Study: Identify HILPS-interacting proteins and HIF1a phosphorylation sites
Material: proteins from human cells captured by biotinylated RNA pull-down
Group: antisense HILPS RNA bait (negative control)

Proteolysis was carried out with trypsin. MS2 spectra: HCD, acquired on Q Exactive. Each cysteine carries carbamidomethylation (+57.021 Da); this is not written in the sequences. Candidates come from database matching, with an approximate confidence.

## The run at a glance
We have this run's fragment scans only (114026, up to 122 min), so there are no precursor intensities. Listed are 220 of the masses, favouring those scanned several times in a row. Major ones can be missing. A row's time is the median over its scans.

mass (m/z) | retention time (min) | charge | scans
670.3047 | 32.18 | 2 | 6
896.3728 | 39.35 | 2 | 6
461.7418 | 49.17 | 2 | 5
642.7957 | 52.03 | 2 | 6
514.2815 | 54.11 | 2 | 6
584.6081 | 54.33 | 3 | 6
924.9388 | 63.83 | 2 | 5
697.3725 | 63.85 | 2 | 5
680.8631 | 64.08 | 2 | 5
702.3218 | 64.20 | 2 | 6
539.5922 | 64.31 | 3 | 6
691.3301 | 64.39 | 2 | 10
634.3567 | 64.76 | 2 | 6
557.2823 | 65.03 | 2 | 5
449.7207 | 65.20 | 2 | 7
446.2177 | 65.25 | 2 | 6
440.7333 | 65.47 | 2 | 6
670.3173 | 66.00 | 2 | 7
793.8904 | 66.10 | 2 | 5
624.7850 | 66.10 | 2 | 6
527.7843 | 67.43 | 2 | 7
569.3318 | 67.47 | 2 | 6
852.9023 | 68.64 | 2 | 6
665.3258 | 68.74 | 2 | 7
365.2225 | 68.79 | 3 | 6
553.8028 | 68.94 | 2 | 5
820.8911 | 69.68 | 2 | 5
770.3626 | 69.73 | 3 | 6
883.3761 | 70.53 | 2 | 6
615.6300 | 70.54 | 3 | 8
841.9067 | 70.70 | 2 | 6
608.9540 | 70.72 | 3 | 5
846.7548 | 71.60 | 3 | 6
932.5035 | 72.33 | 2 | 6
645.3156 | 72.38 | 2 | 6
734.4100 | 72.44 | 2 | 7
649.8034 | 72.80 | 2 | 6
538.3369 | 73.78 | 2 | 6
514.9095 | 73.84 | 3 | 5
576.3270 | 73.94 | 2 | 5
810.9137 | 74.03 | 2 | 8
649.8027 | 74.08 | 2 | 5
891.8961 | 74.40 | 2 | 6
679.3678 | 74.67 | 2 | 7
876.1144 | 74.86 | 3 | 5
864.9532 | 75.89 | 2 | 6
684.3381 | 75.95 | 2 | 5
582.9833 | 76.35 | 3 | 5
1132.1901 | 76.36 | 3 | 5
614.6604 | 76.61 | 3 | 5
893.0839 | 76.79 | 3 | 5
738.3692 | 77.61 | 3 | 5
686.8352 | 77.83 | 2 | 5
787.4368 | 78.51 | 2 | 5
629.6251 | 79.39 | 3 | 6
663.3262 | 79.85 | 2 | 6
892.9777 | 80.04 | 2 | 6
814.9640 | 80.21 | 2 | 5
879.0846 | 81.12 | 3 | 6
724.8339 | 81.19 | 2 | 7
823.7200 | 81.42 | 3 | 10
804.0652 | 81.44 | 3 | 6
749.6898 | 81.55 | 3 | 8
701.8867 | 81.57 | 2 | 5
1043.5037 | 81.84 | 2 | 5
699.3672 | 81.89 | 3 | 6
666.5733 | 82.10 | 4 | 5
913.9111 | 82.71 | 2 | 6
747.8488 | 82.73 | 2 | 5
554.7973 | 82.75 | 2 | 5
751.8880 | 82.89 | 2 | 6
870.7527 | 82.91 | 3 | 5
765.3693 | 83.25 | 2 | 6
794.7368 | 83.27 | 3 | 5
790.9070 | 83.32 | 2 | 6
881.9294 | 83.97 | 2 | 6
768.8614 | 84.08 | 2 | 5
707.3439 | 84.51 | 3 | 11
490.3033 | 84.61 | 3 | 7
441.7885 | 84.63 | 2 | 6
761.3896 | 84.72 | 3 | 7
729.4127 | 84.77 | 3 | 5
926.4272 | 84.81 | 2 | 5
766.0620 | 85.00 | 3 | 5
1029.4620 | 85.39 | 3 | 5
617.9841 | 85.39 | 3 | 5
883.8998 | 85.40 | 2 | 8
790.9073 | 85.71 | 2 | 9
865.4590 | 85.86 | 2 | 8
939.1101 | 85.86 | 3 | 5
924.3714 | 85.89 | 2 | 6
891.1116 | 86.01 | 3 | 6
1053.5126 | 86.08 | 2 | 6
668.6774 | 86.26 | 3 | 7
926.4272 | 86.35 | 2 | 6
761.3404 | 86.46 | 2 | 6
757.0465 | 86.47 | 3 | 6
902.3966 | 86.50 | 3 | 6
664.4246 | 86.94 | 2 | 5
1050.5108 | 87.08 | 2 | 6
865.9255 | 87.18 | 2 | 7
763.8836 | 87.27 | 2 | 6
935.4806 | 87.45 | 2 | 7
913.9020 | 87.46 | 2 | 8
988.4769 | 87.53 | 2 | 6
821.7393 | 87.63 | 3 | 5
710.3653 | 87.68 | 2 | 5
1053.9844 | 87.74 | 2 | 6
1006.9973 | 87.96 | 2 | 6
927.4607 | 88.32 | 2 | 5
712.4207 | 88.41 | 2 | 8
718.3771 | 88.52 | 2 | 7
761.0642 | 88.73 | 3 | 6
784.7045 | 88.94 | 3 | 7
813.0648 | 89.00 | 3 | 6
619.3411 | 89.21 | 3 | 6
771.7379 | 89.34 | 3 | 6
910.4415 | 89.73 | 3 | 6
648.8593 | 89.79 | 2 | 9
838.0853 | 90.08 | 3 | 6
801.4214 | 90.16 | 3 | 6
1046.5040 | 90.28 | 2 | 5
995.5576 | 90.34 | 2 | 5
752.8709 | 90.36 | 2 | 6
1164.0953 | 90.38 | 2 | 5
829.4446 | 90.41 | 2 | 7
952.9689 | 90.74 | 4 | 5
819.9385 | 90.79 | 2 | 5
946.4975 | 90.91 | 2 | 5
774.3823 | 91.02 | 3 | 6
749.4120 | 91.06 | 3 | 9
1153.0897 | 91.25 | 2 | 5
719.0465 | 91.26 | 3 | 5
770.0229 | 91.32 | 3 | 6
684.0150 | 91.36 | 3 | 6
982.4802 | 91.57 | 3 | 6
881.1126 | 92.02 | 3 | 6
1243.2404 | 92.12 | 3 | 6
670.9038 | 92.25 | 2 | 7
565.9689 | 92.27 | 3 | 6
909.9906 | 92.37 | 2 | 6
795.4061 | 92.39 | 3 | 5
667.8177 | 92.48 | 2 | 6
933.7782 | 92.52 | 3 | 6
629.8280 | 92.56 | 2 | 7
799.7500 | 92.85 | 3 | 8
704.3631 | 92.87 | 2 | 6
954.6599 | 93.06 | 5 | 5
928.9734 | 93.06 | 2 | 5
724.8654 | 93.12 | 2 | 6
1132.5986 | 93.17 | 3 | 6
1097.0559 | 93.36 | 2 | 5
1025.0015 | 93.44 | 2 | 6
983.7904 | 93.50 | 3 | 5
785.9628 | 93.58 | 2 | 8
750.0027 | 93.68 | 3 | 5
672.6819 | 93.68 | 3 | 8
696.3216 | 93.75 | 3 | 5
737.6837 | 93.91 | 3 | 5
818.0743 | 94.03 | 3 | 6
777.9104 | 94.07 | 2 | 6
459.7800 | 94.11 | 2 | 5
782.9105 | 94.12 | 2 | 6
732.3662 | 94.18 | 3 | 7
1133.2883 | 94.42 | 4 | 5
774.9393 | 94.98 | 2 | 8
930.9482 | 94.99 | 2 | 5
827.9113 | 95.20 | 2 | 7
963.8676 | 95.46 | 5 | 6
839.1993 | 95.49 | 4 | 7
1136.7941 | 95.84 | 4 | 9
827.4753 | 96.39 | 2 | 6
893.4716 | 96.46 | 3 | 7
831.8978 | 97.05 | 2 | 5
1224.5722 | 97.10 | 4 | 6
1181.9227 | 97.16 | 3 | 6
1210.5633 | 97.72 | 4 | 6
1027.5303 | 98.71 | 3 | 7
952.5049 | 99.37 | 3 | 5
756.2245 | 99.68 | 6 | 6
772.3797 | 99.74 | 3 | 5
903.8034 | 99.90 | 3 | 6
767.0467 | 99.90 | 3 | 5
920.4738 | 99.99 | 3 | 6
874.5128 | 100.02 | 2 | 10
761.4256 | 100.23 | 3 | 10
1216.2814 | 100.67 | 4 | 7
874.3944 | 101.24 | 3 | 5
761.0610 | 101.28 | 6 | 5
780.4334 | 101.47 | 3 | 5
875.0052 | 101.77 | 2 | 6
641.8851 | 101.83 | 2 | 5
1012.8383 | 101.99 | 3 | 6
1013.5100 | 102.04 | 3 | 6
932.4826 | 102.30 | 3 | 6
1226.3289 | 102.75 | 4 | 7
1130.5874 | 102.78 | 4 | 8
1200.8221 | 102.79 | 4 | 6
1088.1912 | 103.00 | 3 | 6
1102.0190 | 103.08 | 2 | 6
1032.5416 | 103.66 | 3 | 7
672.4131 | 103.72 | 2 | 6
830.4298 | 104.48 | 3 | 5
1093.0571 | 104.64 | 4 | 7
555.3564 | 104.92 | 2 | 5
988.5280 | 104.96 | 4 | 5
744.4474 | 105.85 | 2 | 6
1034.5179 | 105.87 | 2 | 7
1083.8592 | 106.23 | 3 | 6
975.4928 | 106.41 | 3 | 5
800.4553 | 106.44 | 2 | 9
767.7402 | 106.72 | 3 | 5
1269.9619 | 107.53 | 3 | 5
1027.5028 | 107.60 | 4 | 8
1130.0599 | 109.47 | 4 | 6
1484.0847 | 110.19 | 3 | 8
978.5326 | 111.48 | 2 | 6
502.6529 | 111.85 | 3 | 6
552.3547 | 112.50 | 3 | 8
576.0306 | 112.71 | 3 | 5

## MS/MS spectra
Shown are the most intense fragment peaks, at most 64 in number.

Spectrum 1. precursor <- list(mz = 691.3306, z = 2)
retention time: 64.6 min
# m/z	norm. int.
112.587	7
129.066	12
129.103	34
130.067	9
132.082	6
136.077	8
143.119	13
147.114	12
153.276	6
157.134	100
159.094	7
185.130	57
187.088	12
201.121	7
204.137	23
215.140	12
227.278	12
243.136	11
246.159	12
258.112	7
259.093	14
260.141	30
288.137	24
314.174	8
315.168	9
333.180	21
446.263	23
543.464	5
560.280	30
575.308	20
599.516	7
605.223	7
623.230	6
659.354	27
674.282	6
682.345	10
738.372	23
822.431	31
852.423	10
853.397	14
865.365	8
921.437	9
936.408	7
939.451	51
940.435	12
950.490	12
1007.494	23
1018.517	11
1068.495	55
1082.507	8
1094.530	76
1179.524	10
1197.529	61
Fragment annotation: y1 147.11, y2 204.14, y3 333.18, y4 446.26, y5 575.31, y6 738.37, y7 852.42, y8 939.45, y9 1068.50, y10 1197.53, b2 185.13, b3 314.17, b8 936.41, y1-H2O 129.10, y3-H2O 315.17, y8-H2O 921.44, y10-H2O 1179.52, a2 157.13, int(LE-CO) 215.14, int(LE) 243.14, int(EE) 259.09, immonium Y 136.08
Assignment: ALEESNYELEGK - confident, 99%
From: Keratin, type I cytoskeletal 10 (KRT10, P13645) (or a close relative), a common contaminant

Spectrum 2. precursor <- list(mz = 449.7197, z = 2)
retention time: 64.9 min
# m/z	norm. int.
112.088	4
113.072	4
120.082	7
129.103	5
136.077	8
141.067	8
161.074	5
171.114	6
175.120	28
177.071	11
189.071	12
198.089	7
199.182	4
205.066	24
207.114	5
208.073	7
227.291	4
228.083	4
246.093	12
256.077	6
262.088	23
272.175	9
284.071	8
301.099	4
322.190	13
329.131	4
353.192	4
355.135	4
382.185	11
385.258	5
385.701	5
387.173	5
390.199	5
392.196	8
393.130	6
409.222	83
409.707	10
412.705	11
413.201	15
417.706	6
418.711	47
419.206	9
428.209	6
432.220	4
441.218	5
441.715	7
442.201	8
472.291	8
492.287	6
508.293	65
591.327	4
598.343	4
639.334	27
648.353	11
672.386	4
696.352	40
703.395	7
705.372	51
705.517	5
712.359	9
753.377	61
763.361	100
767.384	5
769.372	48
Fragment annotation: y1 175.12, y2 322.19, y5 639.33, b2 189.07, y7-CH4SO 703.40, a2 161.07, immonium R-NH3 112.09, immonium F 120.08
Assignment: MGAM(+15.99)VAFR - fairly confident, 90%
From: Acetyl-CoA carboxylase 2 (ACACB, O00763)

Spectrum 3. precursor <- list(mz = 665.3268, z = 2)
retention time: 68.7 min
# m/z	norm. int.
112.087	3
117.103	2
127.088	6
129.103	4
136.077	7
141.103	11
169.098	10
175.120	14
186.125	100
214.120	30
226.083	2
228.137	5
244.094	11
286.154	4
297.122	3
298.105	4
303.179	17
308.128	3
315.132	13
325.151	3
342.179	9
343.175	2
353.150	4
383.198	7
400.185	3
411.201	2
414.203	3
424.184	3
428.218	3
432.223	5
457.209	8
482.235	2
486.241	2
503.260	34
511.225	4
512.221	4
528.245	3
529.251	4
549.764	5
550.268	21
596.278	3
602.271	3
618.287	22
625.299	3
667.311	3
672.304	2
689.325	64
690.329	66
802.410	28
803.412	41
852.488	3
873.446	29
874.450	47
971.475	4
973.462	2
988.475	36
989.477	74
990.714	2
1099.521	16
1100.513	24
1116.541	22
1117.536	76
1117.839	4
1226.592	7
Fragment annotation: y1 175.12, y2 303.18, y3 432.22, y4 503.26, y5 618.29, y6 689.33, y7 802.41, y8 873.45, y9 988.48, y10 1116.54, b2 214.12, b3 342.18, b4 457.21, b5 528.25, y2-NH3 286.15, y6-NH3 672.30, y8-H2O(2+) 428.22, y10-H2O(2+) 549.76, b3-NH3 325.15, a2 186.13, int(VQ) 228.14, int(QD) 244.09, int(QDA) 315.13, int(VQDA) 414.20, immonium R-NH3 112.09
Assignment: NVQDAIADAEQR - confident, 99%
From: Keratin, type II cytoskeletal 2 epidermal (KRT2, P35908) (or a close relative), a common contaminant

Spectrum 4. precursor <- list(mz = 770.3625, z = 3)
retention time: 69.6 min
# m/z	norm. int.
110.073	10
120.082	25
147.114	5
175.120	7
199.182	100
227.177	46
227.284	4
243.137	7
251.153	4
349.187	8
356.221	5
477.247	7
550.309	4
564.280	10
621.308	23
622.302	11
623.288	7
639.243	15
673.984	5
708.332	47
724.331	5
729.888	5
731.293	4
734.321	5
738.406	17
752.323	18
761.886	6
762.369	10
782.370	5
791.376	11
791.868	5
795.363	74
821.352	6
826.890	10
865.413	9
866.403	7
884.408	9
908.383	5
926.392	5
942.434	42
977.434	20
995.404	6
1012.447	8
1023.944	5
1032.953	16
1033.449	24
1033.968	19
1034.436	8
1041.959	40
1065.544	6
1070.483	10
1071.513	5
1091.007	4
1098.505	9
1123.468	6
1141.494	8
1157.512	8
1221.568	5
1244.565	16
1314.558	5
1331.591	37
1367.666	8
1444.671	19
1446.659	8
Fragment annotation: y1 175.12, y3 349.19, y4 477.25, y5 564.28, y6 621.31, y7 708.33, y8 795.36, y9 942.43, y10 1070.48, y11 1157.51, y12 1244.57, y13 1331.59, y14 1444.67, y15(2+) 791.38, y16(2+) 826.89, y17(2+) 884.41, y19(2+) 977.43, y20(2+) 1041.96, y21(2+) 1098.51, b2 227.18, b3 356.22, b8 865.41, b10 1065.54, b13 1367.67, y13-NH3 1314.56, y15-H2O(2+) 782.37, y20-H2O(2+) 1032.95, y20-NH3(2+) 1033.45, b12-H2O 1221.57, a2 199.18, int(LE) 243.14, int(HL) 251.15, immonium H 110.07, immonium F 120.08
Assignment: LLEGEDAHLSSSQFSSGSQSSR - confident, 99%
From: Keratin, type I cytoskeletal 14 (KRT14, P02533) (or a close relative), a common contaminant

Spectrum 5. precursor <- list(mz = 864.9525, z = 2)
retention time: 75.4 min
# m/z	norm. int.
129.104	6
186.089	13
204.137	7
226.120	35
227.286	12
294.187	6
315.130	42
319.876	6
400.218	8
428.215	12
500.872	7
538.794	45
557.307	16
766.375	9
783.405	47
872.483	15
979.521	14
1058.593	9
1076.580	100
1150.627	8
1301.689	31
Fragment annotation: y2 204.14, y6 557.31, y8 783.41, y10 979.52, y11 1076.58, y11(2+) 538.79, y13 1301.69, b2 186.09, b3 315.13, b4 428.22, y1-H2O 129.10, y8-NH3 766.38, a4 400.22, int(PQ) 226.12
Assignment: ANELPQPPVPEPANAGK - confident, 99%
From: General transcription factor II-I (GTF2I, P78347)

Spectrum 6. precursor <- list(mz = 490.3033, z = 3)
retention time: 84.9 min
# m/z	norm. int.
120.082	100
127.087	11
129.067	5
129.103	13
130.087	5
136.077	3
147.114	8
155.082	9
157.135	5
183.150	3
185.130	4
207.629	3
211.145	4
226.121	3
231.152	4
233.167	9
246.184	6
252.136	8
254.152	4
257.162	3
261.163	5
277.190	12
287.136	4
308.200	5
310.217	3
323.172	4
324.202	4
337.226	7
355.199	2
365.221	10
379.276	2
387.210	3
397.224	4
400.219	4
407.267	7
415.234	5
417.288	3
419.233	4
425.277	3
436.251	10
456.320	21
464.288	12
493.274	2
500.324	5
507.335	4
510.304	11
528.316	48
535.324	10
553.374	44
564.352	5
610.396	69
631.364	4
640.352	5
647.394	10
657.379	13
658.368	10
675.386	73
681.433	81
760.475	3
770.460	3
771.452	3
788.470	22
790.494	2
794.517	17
Fragment annotation: y1 147.11, y2 246.18, y4 456.32, y5 553.37, y5(2+) 277.19, y6 610.40, y7 681.43, y8 794.52, b2 257.16, b4 415.23, b5 528.32, b6 675.39, b7 788.47, y1-H2O 129.10, y1-NH3 130.09, b4-H2O 397.22, b5-H2O 510.30, b6-H2O 657.38, b7-H2O 770.46, b7-NH3 771.45, a5 500.32, a6 647.39, a7 760.48, int(GP-CO) 127.09, int(AG) 129.07, int(GP) 155.08, int(LA-CO) 157.14, int(PL-CO) 183.15, int(LA) 185.13, int(PL) 211.15, int(AGP) 226.12, int(IF-CO) 233.17, int(GPP) 252.14, int(IF) 261.16, int(QGT) 287.14, int(PPL) 308.20, int(PLV) 310.22, int(AGPP) 323.17, int(GPPL) 365.22, int(QGTI) 400.22, int(PPLV) 407.27, int(GTIF) 419.23, immonium F 120.08
Assignment: KQGTIFLAGPPLVK - confident, 99%
From: Methylcrotonoyl-CoA carboxylase beta chain, mitochondrial (MCCC2, Q9HCC0)

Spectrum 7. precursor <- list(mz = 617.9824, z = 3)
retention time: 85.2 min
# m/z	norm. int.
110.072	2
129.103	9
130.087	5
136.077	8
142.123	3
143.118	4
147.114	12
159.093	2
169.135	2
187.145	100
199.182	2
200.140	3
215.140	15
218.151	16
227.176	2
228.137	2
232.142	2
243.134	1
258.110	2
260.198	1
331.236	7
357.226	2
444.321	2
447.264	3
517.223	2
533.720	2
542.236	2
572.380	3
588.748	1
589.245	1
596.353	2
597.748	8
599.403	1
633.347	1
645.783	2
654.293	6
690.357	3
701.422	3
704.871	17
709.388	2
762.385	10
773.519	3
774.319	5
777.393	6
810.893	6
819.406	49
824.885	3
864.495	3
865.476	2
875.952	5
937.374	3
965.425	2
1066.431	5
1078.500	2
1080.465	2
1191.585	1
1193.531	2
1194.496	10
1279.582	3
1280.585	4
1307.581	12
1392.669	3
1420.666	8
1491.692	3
Fragment annotation: y1 147.11, y2 218.15, y3 331.24, y4 444.32, y5 572.38, y6 701.42, y7 864.50, y11(2+) 704.87, y12(2+) 762.39, y13(2+) 819.41, y14(2+) 875.95, b2 215.14, y1-H2O 129.10, y1-NH3 130.09, y2-H2O 200.14, y13-NH3(2+) 810.89, a2 187.15, int(LI-CO) 199.18, int(LI) 227.18, int(LN) 228.14, int(QE) 258.11, int(NDMR) 517.22, immonium Y 136.08
Assignment: TLNDMRQEYEQLIAK - confident, 99%
From: Keratin, type I cytoskeletal 9 (KRT9, P35527) (or a close relative), a common contaminant

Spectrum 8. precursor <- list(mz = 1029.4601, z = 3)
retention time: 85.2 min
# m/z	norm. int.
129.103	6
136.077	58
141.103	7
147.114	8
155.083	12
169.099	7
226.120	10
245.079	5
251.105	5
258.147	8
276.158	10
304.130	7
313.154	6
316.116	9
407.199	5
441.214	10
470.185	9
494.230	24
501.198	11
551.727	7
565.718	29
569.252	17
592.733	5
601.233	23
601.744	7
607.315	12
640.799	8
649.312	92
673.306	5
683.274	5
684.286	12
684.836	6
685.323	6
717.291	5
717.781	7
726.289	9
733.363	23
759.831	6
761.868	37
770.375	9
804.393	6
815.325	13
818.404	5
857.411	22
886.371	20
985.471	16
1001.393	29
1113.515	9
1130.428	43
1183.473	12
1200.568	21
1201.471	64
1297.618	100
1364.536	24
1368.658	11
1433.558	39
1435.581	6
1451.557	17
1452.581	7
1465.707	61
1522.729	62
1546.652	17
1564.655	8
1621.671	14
Fragment annotation: y1 147.11, y2 276.16, y3 407.20, y4 494.23, y5 607.32, y6 770.38, y7 857.41, y8 985.47, y9 1113.52, y10 1200.57, y11 1297.62, y11(2+) 649.31, y12 1368.66, y12(2+) 684.84, y13 1465.71, y13(2+) 733.36, y14 1522.73, y14(2+) 761.87, y15(2+) 818.40, b4 470.19, b5 569.25, b6 684.29, b7 815.33, b8 886.37, b9 1001.39, b9(2+) 501.20, b10 1130.43, b10(2+) 565.72, b11 1201.47, b11(2+) 601.23, b12 1364.54, b13 1451.56, b13(2+) 726.29, b14 1564.66, b15 1621.67, y1-H2O 129.10, y2-H2O 258.15, y11-NH3(2+) 640.80, b11-H2O 1183.47, b11-NH3(2+) 592.73, b13-H2O 1433.56, b13-H2O(2+) 717.29, b13-NH3(2+) 717.78, b14-H2O 1546.65, int(PA-CO) 141.10, int(GP) 155.08, int(PA) 169.10, int(GPA) 226.12, int(DE) 245.08, int(YS) 251.11, int(PSQ) 313.15, int(ADE) 316.12, int(PSQQ) 441.21, immonium Y 136.08
Assignment: NSMHVDMADEAYSIGPAPSQQSYLSMEK - confident, 99%
From: Methylcrotonoyl-CoA carboxylase subunit alpha, mitochondrial (MCCC1, Q96RQ3)

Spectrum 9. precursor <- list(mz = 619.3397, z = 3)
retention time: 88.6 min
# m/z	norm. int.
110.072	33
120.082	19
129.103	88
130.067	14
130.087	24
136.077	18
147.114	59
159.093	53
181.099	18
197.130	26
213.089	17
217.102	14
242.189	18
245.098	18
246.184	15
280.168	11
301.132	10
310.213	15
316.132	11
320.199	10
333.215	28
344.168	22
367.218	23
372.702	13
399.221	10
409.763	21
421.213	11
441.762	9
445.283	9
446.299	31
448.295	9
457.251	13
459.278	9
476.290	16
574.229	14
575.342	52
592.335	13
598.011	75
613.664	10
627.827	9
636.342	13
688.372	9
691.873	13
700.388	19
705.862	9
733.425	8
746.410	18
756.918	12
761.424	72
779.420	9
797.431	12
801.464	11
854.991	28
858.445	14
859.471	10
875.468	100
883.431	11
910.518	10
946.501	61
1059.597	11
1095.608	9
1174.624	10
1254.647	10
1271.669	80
Fragment annotation: y1 147.11, y2 246.18, y3 333.22, y4 446.30, y5 575.34, y6 761.42, y7 875.47, y8 946.50, y9 1059.60, y10 1174.62, y11 1271.67, y11(2+) 636.34, y12(2+) 700.39, y13(2+) 756.92, y15(2+) 854.99, b2 245.10, b3 344.17, b4 457.25, b7 797.43, b7(2+) 399.22, b8 910.52, b10 1095.61, b12(2+) 705.86, y1-H2O 129.10, y1-NH3 130.09, y6-NH3(2+) 372.70, y7-NH3 858.45, y11-NH3 1254.65, y11-NH3(2+) 627.83, y12-NH3(2+) 691.87, b2-CH4SO 181.10, b3-CH4SO 280.17, b7-CH4SO 733.43, b7-H2O 779.42, a2 217.10, p-CH4SO(3+) 598.01, p-NH3(3+) 613.66, int(PV) 197.13, int(PD) 213.09, int(IK) 242.19, int(NW) 301.13, int(PVI) 310.21, int(WE) 316.13, immonium W 159.09
Assignment: M(+15.99)PVIKPDIANWELSVK - confident, 99%
From: Propionyl-CoA carboxylase alpha chain, mitochondrial (PCCA, P05165)

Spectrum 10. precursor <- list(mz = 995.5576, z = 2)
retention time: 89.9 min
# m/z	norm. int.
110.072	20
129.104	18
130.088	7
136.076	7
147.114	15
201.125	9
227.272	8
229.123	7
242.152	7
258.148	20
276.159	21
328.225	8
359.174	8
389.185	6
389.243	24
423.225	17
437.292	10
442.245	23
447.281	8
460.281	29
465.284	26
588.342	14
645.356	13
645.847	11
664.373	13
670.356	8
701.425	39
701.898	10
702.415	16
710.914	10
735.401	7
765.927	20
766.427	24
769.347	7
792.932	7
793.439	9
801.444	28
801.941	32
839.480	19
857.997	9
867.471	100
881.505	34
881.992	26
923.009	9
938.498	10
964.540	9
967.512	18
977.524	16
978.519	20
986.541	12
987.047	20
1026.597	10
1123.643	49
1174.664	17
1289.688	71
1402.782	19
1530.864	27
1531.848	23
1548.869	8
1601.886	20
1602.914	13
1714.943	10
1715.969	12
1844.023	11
Fragment annotation: y1 147.11, y2 276.16, y3 389.24, y4 460.28, y5 588.34, y6 701.43, y9 1026.60, y10 1123.64, y15 1548.87, y17(2+) 881.51, b2 229.12, b4 442.25, b9 867.47, b10 964.54, b12 1174.66, b13 1289.69, b13(2+) 645.36, b14 1402.78, b14(2+) 701.90, b15(2+) 765.93, b16 1601.89, b16(2+) 801.44, b17 1714.94, b17(2+) 858.00, b18 1844.02, y1-H2O 129.10, y1-NH3 130.09, y15-H2O 1530.86, y15-NH3 1531.85, y15-NH3(2+) 766.43, b16-NH3(2+) 792.93, a2 201.13, a3 258.15, a9 839.48, p-H2O(2+) 986.54, p-NH3(2+) 987.05, int(LQ) 242.15, int(PPLD) 423.23, int(PPLDLQ) 664.37, b16-NH3(2+) isotope 793.44, b16(2+) isotope 801.94
Assignment: VEGRPGASLPPLDLQALEK - confident, 99%
From: Pyruvate carboxylase, mitochondrial (PC, P11498)

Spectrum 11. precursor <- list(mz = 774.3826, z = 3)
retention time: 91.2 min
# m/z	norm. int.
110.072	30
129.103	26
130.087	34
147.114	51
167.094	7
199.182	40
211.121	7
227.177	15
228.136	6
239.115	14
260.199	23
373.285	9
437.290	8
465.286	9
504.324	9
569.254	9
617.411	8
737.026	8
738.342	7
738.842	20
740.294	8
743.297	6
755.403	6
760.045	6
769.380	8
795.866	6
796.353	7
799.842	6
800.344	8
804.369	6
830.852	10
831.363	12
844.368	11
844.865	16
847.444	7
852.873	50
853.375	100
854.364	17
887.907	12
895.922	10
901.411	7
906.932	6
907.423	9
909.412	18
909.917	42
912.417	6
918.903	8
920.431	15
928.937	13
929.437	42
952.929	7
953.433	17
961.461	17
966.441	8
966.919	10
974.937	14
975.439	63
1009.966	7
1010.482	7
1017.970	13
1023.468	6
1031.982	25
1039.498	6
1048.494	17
Fragment annotation: y1 147.11, y2 260.20, y3 373.29, y4 504.32, y5 617.41, y16(2+) 928.94, b2 227.18, b4 465.29, b13(2+) 738.34, b15(2+) 852.87, b16(2+) 909.41, b17(2+) 974.94, y1-H2O 129.10, y1-NH3 130.09, y16-NH3(2+) 920.43, b15-NH3(2+) 844.37, a2 199.18, a4 437.29, immonium H 110.07, b15-NH3(2+) isotope 844.87, b15(2+) isotope 853.38
Assignment: IITHPNFNGNTLDNDIMLIK with a calcium ion in place of two protons (+37.947 Da) (unlocalised) - tentative, 40%
From: Trypsin (P00761, Sus scrofa), a common contaminant, if the peptide is right

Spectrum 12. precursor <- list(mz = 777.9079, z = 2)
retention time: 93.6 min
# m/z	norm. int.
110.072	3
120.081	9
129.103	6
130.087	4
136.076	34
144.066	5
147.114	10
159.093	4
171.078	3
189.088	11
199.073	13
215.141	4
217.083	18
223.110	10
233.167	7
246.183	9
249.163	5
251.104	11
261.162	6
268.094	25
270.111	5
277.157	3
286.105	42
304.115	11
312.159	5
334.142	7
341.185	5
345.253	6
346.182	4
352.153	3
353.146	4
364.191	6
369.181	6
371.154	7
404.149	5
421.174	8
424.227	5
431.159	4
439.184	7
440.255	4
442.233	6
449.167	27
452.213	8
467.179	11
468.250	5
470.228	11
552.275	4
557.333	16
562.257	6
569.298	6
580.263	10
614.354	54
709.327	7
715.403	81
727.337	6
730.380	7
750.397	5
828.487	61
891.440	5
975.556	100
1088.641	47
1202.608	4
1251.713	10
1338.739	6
Fragment annotation: y1 147.11, y2 246.18, y3 345.25, y5 557.33, y6 614.35, y7 715.40, y8 828.49, y9 975.56, y10 1088.64, y11 1251.71, y12 1338.74, b2 217.08, b3 304.12, b4 467.18, b5 580.26, b6 727.34, y1-H2O 129.10, y1-NH3 130.09, b2-H2O 199.07, b3-H2O 286.11, b4-H2O 449.17, b5-H2O 562.26, b6-H2O 709.33, a2 189.09, a4 439.18, int(IT) 215.14, int(SY-CO) 223.11, int(LF-CO) 233.17, int(YL-CO) 249.16, int(SY) 251.10, int(LF) 261.16, int(GPD) 270.11, int(YL) 277.16, int(PDV) 312.16, int(TSY-H2O) 334.14, int(TSY) 352.15, int(SYL) 364.19, int(GPDV) 369.18, int(YLF) 424.23, immonium F 120.08, immonium Y 136.08
Assignment: DTSYLFITGPDVVK - confident, 99%
From: Propionyl-CoA carboxylase beta chain, mitochondrial (PCCB, P05166)

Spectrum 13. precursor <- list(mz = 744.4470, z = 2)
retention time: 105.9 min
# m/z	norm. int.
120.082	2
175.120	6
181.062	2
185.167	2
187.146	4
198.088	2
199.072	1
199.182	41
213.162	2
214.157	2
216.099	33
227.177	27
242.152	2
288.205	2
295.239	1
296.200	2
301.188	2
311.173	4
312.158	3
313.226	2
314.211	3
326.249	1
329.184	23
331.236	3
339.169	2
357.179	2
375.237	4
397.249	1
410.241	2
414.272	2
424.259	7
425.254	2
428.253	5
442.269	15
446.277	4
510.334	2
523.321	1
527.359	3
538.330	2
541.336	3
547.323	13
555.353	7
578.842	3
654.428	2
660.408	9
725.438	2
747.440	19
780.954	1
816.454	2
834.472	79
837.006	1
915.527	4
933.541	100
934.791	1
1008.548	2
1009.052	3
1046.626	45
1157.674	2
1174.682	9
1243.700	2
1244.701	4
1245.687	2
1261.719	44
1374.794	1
Fragment annotation: y1 175.12, y2 288.21, y3 375.24, y4 446.28, y5 547.32, y6 660.41, y7 747.44, y8 834.47, y9 933.54, y10 1046.63, y11 1174.68, y12 1261.72, y13 1374.79, b2 227.18, b3 314.21, b4 442.27, b5 555.35, b6 654.43, y9-H2O 915.53, y11-H2O(2+) 578.84, y12-H2O 1243.70, y12-NH3 1244.70, b3-H2O 296.20, b4-H2O 424.26, b5-NH3 538.33, a2 199.18, a4 414.27, a5 527.36, int(IV-CO) 185.17, int(SQ-H2O) 198.09, int(IV) 213.16, int(QI-CO) 214.16, int(SQ) 216.10, int(QI) 242.15, int(ISQ-H2O) 311.17, int(ISQ) 329.18, int(SQIV) 428.25
Assignment: LISQIVSSITASLR - confident, 99%
From: Tubulin alpha-1B chain (TUBA1B, P68363) (or a close relative)

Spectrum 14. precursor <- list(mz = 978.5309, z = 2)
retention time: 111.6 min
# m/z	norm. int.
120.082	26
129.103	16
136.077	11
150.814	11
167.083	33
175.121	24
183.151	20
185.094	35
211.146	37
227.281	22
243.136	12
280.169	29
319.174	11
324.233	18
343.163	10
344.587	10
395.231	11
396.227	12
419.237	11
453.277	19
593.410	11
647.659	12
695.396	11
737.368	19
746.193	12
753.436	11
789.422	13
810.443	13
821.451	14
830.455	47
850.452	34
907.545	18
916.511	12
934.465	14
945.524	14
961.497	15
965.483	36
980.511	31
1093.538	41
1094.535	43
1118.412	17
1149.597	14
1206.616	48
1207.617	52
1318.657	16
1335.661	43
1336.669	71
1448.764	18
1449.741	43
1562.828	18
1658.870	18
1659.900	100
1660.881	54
Fragment annotation: y1 175.12, y3 319.17, y7 737.37, y8 850.45, y9 965.48, y10 1093.54, y11 1206.62, y12 1335.66, y13 1448.76, y15 1658.87, b2 185.09, b4 395.23, y12-NH3 1318.66, y15-NH3(2+) 821.45, b2-H2O 167.08, b3-H2O 280.17, int(LPL) 324.23, int(PLLE) 453.28, y10 isotope 1094.54, y11 isotope 1207.62
Assignment: PSLPLLELQDIMTSVSGR - confident, 99%
From: Acetyl-CoA carboxylase 1 (ACACA, Q13085)

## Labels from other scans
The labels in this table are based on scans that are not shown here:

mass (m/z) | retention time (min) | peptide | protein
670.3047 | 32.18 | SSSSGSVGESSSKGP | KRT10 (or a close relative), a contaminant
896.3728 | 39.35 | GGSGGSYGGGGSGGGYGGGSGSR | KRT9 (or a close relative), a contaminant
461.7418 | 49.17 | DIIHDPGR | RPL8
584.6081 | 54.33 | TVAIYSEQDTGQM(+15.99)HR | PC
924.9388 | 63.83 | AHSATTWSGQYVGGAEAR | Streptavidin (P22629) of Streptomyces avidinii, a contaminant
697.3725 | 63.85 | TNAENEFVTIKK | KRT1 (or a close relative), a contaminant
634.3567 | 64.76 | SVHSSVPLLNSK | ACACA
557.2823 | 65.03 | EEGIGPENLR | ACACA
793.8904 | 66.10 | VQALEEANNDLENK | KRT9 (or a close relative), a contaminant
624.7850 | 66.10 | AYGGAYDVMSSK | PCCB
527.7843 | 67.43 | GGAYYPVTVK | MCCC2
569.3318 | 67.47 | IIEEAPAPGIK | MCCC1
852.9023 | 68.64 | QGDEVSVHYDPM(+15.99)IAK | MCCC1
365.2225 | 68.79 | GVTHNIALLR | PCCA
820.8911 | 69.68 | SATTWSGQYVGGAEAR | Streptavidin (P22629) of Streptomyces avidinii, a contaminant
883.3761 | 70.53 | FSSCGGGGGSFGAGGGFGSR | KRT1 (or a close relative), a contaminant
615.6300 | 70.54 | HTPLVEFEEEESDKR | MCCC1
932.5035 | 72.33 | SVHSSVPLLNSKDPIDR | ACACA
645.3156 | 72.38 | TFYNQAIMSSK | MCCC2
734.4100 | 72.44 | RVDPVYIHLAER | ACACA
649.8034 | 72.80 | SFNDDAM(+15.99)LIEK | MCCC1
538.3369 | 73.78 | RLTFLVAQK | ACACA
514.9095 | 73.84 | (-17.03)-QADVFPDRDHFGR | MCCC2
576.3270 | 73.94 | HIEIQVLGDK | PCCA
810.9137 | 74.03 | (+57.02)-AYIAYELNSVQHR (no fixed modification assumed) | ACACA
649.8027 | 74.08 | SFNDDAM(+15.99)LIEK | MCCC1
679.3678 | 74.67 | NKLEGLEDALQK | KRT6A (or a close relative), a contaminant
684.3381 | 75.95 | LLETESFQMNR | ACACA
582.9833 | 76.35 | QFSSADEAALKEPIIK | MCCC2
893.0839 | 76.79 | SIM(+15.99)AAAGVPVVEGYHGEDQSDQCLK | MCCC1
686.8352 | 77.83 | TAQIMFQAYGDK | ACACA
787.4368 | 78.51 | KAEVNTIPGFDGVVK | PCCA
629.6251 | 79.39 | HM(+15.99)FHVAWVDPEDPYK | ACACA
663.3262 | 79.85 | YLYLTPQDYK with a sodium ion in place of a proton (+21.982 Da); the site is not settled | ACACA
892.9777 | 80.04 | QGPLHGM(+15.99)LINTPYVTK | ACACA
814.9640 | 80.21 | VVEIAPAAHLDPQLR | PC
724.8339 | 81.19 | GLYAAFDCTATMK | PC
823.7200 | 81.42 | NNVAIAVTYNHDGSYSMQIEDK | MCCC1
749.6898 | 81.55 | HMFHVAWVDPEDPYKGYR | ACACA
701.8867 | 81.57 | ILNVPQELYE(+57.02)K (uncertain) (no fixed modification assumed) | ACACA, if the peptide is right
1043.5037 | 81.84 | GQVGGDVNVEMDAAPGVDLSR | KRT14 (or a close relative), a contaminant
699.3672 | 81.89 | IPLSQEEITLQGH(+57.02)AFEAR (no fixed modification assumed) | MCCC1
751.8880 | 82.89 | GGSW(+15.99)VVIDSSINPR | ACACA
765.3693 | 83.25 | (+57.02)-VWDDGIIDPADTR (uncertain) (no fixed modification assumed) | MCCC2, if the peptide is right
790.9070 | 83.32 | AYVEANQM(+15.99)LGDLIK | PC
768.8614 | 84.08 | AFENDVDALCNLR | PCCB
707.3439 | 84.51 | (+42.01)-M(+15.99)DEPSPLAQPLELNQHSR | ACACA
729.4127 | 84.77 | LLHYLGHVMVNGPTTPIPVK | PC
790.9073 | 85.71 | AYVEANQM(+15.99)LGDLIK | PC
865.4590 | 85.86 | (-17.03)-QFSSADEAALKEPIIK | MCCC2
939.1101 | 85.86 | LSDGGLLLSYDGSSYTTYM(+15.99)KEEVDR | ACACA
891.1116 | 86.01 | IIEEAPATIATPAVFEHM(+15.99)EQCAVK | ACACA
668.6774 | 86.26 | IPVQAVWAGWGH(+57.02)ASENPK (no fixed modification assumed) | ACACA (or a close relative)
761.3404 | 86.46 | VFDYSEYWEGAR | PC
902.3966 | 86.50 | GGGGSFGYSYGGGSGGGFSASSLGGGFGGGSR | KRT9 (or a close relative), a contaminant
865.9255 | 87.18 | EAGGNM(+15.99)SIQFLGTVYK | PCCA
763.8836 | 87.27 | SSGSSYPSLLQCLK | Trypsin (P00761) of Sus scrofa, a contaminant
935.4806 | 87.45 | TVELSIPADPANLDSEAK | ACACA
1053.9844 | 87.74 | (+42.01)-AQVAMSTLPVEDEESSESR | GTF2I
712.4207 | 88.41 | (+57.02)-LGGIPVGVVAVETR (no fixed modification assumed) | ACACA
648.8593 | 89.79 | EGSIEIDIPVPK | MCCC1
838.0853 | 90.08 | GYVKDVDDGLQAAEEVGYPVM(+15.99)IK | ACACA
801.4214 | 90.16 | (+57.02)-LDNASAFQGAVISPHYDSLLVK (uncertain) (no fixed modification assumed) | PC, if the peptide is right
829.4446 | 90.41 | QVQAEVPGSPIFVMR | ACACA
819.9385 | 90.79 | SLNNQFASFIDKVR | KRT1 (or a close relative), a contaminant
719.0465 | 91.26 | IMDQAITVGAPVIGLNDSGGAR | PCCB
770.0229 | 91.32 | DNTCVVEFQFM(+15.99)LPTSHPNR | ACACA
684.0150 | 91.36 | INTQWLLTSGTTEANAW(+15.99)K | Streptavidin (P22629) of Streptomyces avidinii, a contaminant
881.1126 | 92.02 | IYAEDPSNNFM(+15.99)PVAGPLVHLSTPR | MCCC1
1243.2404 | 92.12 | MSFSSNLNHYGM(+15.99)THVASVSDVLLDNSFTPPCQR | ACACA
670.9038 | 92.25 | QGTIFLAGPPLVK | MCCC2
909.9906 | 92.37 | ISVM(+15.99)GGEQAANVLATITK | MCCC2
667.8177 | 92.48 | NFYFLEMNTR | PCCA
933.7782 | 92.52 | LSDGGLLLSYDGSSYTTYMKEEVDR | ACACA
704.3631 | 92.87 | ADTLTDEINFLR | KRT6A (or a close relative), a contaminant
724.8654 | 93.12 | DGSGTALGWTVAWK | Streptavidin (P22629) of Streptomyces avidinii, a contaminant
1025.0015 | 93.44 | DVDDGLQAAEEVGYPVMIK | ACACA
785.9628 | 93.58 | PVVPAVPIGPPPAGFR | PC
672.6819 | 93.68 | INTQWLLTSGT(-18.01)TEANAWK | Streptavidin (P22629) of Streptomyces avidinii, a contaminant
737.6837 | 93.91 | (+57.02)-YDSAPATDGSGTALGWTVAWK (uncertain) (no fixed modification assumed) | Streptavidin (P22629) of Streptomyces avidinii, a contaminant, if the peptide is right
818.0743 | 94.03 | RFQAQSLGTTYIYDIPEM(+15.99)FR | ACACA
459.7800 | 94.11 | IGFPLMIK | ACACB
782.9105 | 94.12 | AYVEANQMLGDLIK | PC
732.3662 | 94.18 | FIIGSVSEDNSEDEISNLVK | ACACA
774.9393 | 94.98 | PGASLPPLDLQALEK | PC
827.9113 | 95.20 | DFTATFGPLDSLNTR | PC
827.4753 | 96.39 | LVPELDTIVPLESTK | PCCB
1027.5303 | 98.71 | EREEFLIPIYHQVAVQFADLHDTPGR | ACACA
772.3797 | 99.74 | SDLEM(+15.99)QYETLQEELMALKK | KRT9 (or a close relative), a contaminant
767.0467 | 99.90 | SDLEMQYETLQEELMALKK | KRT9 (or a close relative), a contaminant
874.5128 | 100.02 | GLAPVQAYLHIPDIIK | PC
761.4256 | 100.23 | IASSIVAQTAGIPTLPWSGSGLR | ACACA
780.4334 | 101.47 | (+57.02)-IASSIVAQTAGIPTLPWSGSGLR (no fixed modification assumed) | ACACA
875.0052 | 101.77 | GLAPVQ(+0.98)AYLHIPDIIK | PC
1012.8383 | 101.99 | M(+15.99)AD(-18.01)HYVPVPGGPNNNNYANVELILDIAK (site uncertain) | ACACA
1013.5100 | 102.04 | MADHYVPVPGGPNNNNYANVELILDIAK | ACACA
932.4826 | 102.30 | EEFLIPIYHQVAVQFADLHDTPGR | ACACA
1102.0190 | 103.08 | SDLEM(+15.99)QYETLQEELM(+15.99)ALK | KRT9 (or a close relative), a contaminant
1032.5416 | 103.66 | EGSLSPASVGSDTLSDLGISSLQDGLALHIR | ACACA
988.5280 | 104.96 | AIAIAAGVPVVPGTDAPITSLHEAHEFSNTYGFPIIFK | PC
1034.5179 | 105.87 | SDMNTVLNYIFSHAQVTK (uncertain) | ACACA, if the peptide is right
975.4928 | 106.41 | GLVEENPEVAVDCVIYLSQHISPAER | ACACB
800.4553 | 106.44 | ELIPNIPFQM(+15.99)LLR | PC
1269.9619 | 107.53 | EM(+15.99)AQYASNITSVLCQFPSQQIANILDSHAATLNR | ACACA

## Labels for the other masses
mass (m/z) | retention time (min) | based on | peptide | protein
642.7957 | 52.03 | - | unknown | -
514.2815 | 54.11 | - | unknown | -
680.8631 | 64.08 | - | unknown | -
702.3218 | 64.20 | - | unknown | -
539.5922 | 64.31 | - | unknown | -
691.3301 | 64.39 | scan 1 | ALEESNYELEGK | KRT10 (or a close relative), a contaminant
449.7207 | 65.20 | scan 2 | MGAM(+15.99)VAFR | ACACB
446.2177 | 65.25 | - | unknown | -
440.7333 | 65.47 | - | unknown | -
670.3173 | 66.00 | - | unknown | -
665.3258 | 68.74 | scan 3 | NVQDAIADAEQR | KRT2 (or a close relative), a contaminant
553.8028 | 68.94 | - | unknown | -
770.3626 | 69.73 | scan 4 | LLEGEDAHLSSSQFSSGSQSSR | KRT14 (or a close relative), a contaminant
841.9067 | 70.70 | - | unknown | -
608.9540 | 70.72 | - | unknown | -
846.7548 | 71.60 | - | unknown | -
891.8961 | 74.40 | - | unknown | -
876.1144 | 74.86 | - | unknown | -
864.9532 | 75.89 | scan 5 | ANELPQPPVPEPANAGK | GTF2I
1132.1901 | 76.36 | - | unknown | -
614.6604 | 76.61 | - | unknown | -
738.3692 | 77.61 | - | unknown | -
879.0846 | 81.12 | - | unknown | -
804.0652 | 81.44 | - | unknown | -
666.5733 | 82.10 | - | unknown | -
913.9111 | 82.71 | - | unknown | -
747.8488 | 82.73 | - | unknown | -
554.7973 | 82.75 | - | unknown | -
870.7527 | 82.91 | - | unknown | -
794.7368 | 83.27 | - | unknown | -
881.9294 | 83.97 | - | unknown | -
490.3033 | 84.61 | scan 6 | KQGTIFLAGPPLVK | MCCC2
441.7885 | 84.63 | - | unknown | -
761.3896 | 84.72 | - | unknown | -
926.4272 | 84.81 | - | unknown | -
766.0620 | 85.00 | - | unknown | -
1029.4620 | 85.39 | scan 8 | NSMHVDMADEAYSIGPAPSQQSYLSMEK | MCCC1
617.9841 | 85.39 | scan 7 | TLNDMRQEYEQLIAK | KRT9 (or a close relative), a contaminant
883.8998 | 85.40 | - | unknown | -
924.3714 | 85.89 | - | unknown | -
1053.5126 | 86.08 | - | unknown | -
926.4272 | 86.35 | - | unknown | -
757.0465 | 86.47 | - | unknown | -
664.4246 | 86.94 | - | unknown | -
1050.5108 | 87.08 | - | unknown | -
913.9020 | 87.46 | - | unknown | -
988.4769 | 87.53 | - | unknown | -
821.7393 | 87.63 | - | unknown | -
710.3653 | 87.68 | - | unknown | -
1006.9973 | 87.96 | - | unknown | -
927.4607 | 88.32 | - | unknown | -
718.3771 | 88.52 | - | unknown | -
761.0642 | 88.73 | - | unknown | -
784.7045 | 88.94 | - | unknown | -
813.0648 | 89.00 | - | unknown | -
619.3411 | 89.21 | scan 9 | M(+15.99)PVIKPDIANWELSVK | PCCA
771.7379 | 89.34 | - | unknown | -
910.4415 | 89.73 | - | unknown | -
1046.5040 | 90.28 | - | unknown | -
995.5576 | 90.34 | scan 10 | VEGRPGASLPPLDLQALEK | PC
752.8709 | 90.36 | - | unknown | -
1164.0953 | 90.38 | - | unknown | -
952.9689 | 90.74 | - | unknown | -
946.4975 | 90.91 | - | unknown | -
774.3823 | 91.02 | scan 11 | IITHPNFNGNTLDNDIMLIK and a calcium ion in place of two protons (+37.947 Da), position not fixed by the fragments (only a guess) | Trypsin (P00761) of Sus scrofa, a contaminant, if the peptide is right
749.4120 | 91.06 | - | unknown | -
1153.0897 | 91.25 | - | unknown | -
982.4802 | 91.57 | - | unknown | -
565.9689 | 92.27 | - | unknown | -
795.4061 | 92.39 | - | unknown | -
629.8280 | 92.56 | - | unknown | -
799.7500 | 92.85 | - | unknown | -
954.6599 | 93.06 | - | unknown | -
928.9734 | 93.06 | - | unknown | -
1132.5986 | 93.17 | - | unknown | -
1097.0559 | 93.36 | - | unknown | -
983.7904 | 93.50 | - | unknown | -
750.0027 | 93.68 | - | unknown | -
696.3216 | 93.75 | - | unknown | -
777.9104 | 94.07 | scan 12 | DTSYLFITGPDVVK | PCCB
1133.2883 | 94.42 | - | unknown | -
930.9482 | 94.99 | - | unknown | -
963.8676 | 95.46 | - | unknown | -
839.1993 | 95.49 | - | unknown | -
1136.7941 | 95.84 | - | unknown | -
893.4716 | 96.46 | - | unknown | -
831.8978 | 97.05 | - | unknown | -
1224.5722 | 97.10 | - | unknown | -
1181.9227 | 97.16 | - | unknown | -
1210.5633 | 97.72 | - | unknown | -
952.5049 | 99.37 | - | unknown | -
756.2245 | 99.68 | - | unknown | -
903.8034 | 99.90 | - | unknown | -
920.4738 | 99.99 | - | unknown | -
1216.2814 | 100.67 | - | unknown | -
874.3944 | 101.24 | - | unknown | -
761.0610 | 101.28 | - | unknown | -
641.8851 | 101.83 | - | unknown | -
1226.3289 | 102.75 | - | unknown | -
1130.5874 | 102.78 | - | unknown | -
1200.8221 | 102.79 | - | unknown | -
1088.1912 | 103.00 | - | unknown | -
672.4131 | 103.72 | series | likely an ethoxylated polymer, in a series 44.026 Da apart in neutral mass | -
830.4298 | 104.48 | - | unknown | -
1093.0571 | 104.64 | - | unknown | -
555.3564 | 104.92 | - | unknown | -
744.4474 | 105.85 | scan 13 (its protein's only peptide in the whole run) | LISQIVSSITASLR | TUBA1B (or a close relative) (rests on one peptide)
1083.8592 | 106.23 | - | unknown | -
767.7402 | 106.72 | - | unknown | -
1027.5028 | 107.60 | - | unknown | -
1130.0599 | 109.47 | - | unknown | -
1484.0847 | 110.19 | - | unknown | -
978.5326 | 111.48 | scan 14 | PSLPLLELQDIMTSVSGR | ACACA
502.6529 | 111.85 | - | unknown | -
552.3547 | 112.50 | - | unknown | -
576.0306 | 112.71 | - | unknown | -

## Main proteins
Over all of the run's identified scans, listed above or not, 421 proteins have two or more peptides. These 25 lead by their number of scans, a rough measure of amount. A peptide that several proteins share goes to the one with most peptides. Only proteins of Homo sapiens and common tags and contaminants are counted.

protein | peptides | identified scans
Acetyl-CoA carboxylase 1 (ACACA, Q13085) | 453 | 2146
Pyruvate carboxylase, mitochondrial (PC, P11498) | 148 | 667
Trypsin (P00761, Sus scrofa), a common contaminant | 46 | 371
Keratin, type II cytoskeletal 1 (KRT1, P04264), a common contaminant | 91 | 351
Methylcrotonoyl-CoA carboxylase beta chain, mitochondrial (MCCC2, Q9HCC0) | 81 | 297
Methylcrotonoyl-CoA carboxylase subunit alpha, mitochondrial (MCCC1, Q96RQ3) | 64 | 285
Keratin, type I cytoskeletal 10 (KRT10, P13645), a common contaminant | 78 | 226
Keratin, type I cytoskeletal 9 (KRT9, P35527), a common contaminant | 64 | 217
Streptavidin (P22629, Streptomyces avidinii), a common contaminant | 30 | 196
Propionyl-CoA carboxylase alpha chain, mitochondrial (PCCA, P05165) | 64 | 194
Acetyl-CoA carboxylase 2 (ACACB, O00763) | 88 | 156
Keratin, type II cytoskeletal 2 epidermal (KRT2, P35908), a common contaminant | 58 | 145
Propionyl-CoA carboxylase beta chain, mitochondrial (PCCB, P05166) | 43 | 139
General transcription factor II-I (GTF2I, P78347) | 53 | 101
Keratin, type II cytoskeletal 5 (KRT5, P13647), a common contaminant | 38 | 66
Keratin, type I cytoskeletal 14 (KRT14, P02533), a common contaminant | 33 | 57
Desmoplakin (DSP, P15924) | 44 | 56
Tubulin beta chain (TUBB, P07437) | 23 | 53
Stalled ribosome sensor GCN1 (GCN1, Q92616) | 38 | 43
DNA-dependent protein kinase catalytic subunit (PRKDC, P78527) | 39 | 41
Tubulin alpha-1A chain (TUBA1A, Q71U36) (or a close relative) | 18 | 41
Clathrin heavy chain 1 (CLTC, Q00610) | 30 | 39
Keratin, type I cuticular Ha1 (KRT31, Q15323), a common contaminant | 18 | 39
Heat shock cognate 71 kDa protein (HSPA8, P11142) | 22 | 38
Keratin, type II cuticular Hb3 (KRT83, P78385) (or a close relative), a common contaminant | 20 | 38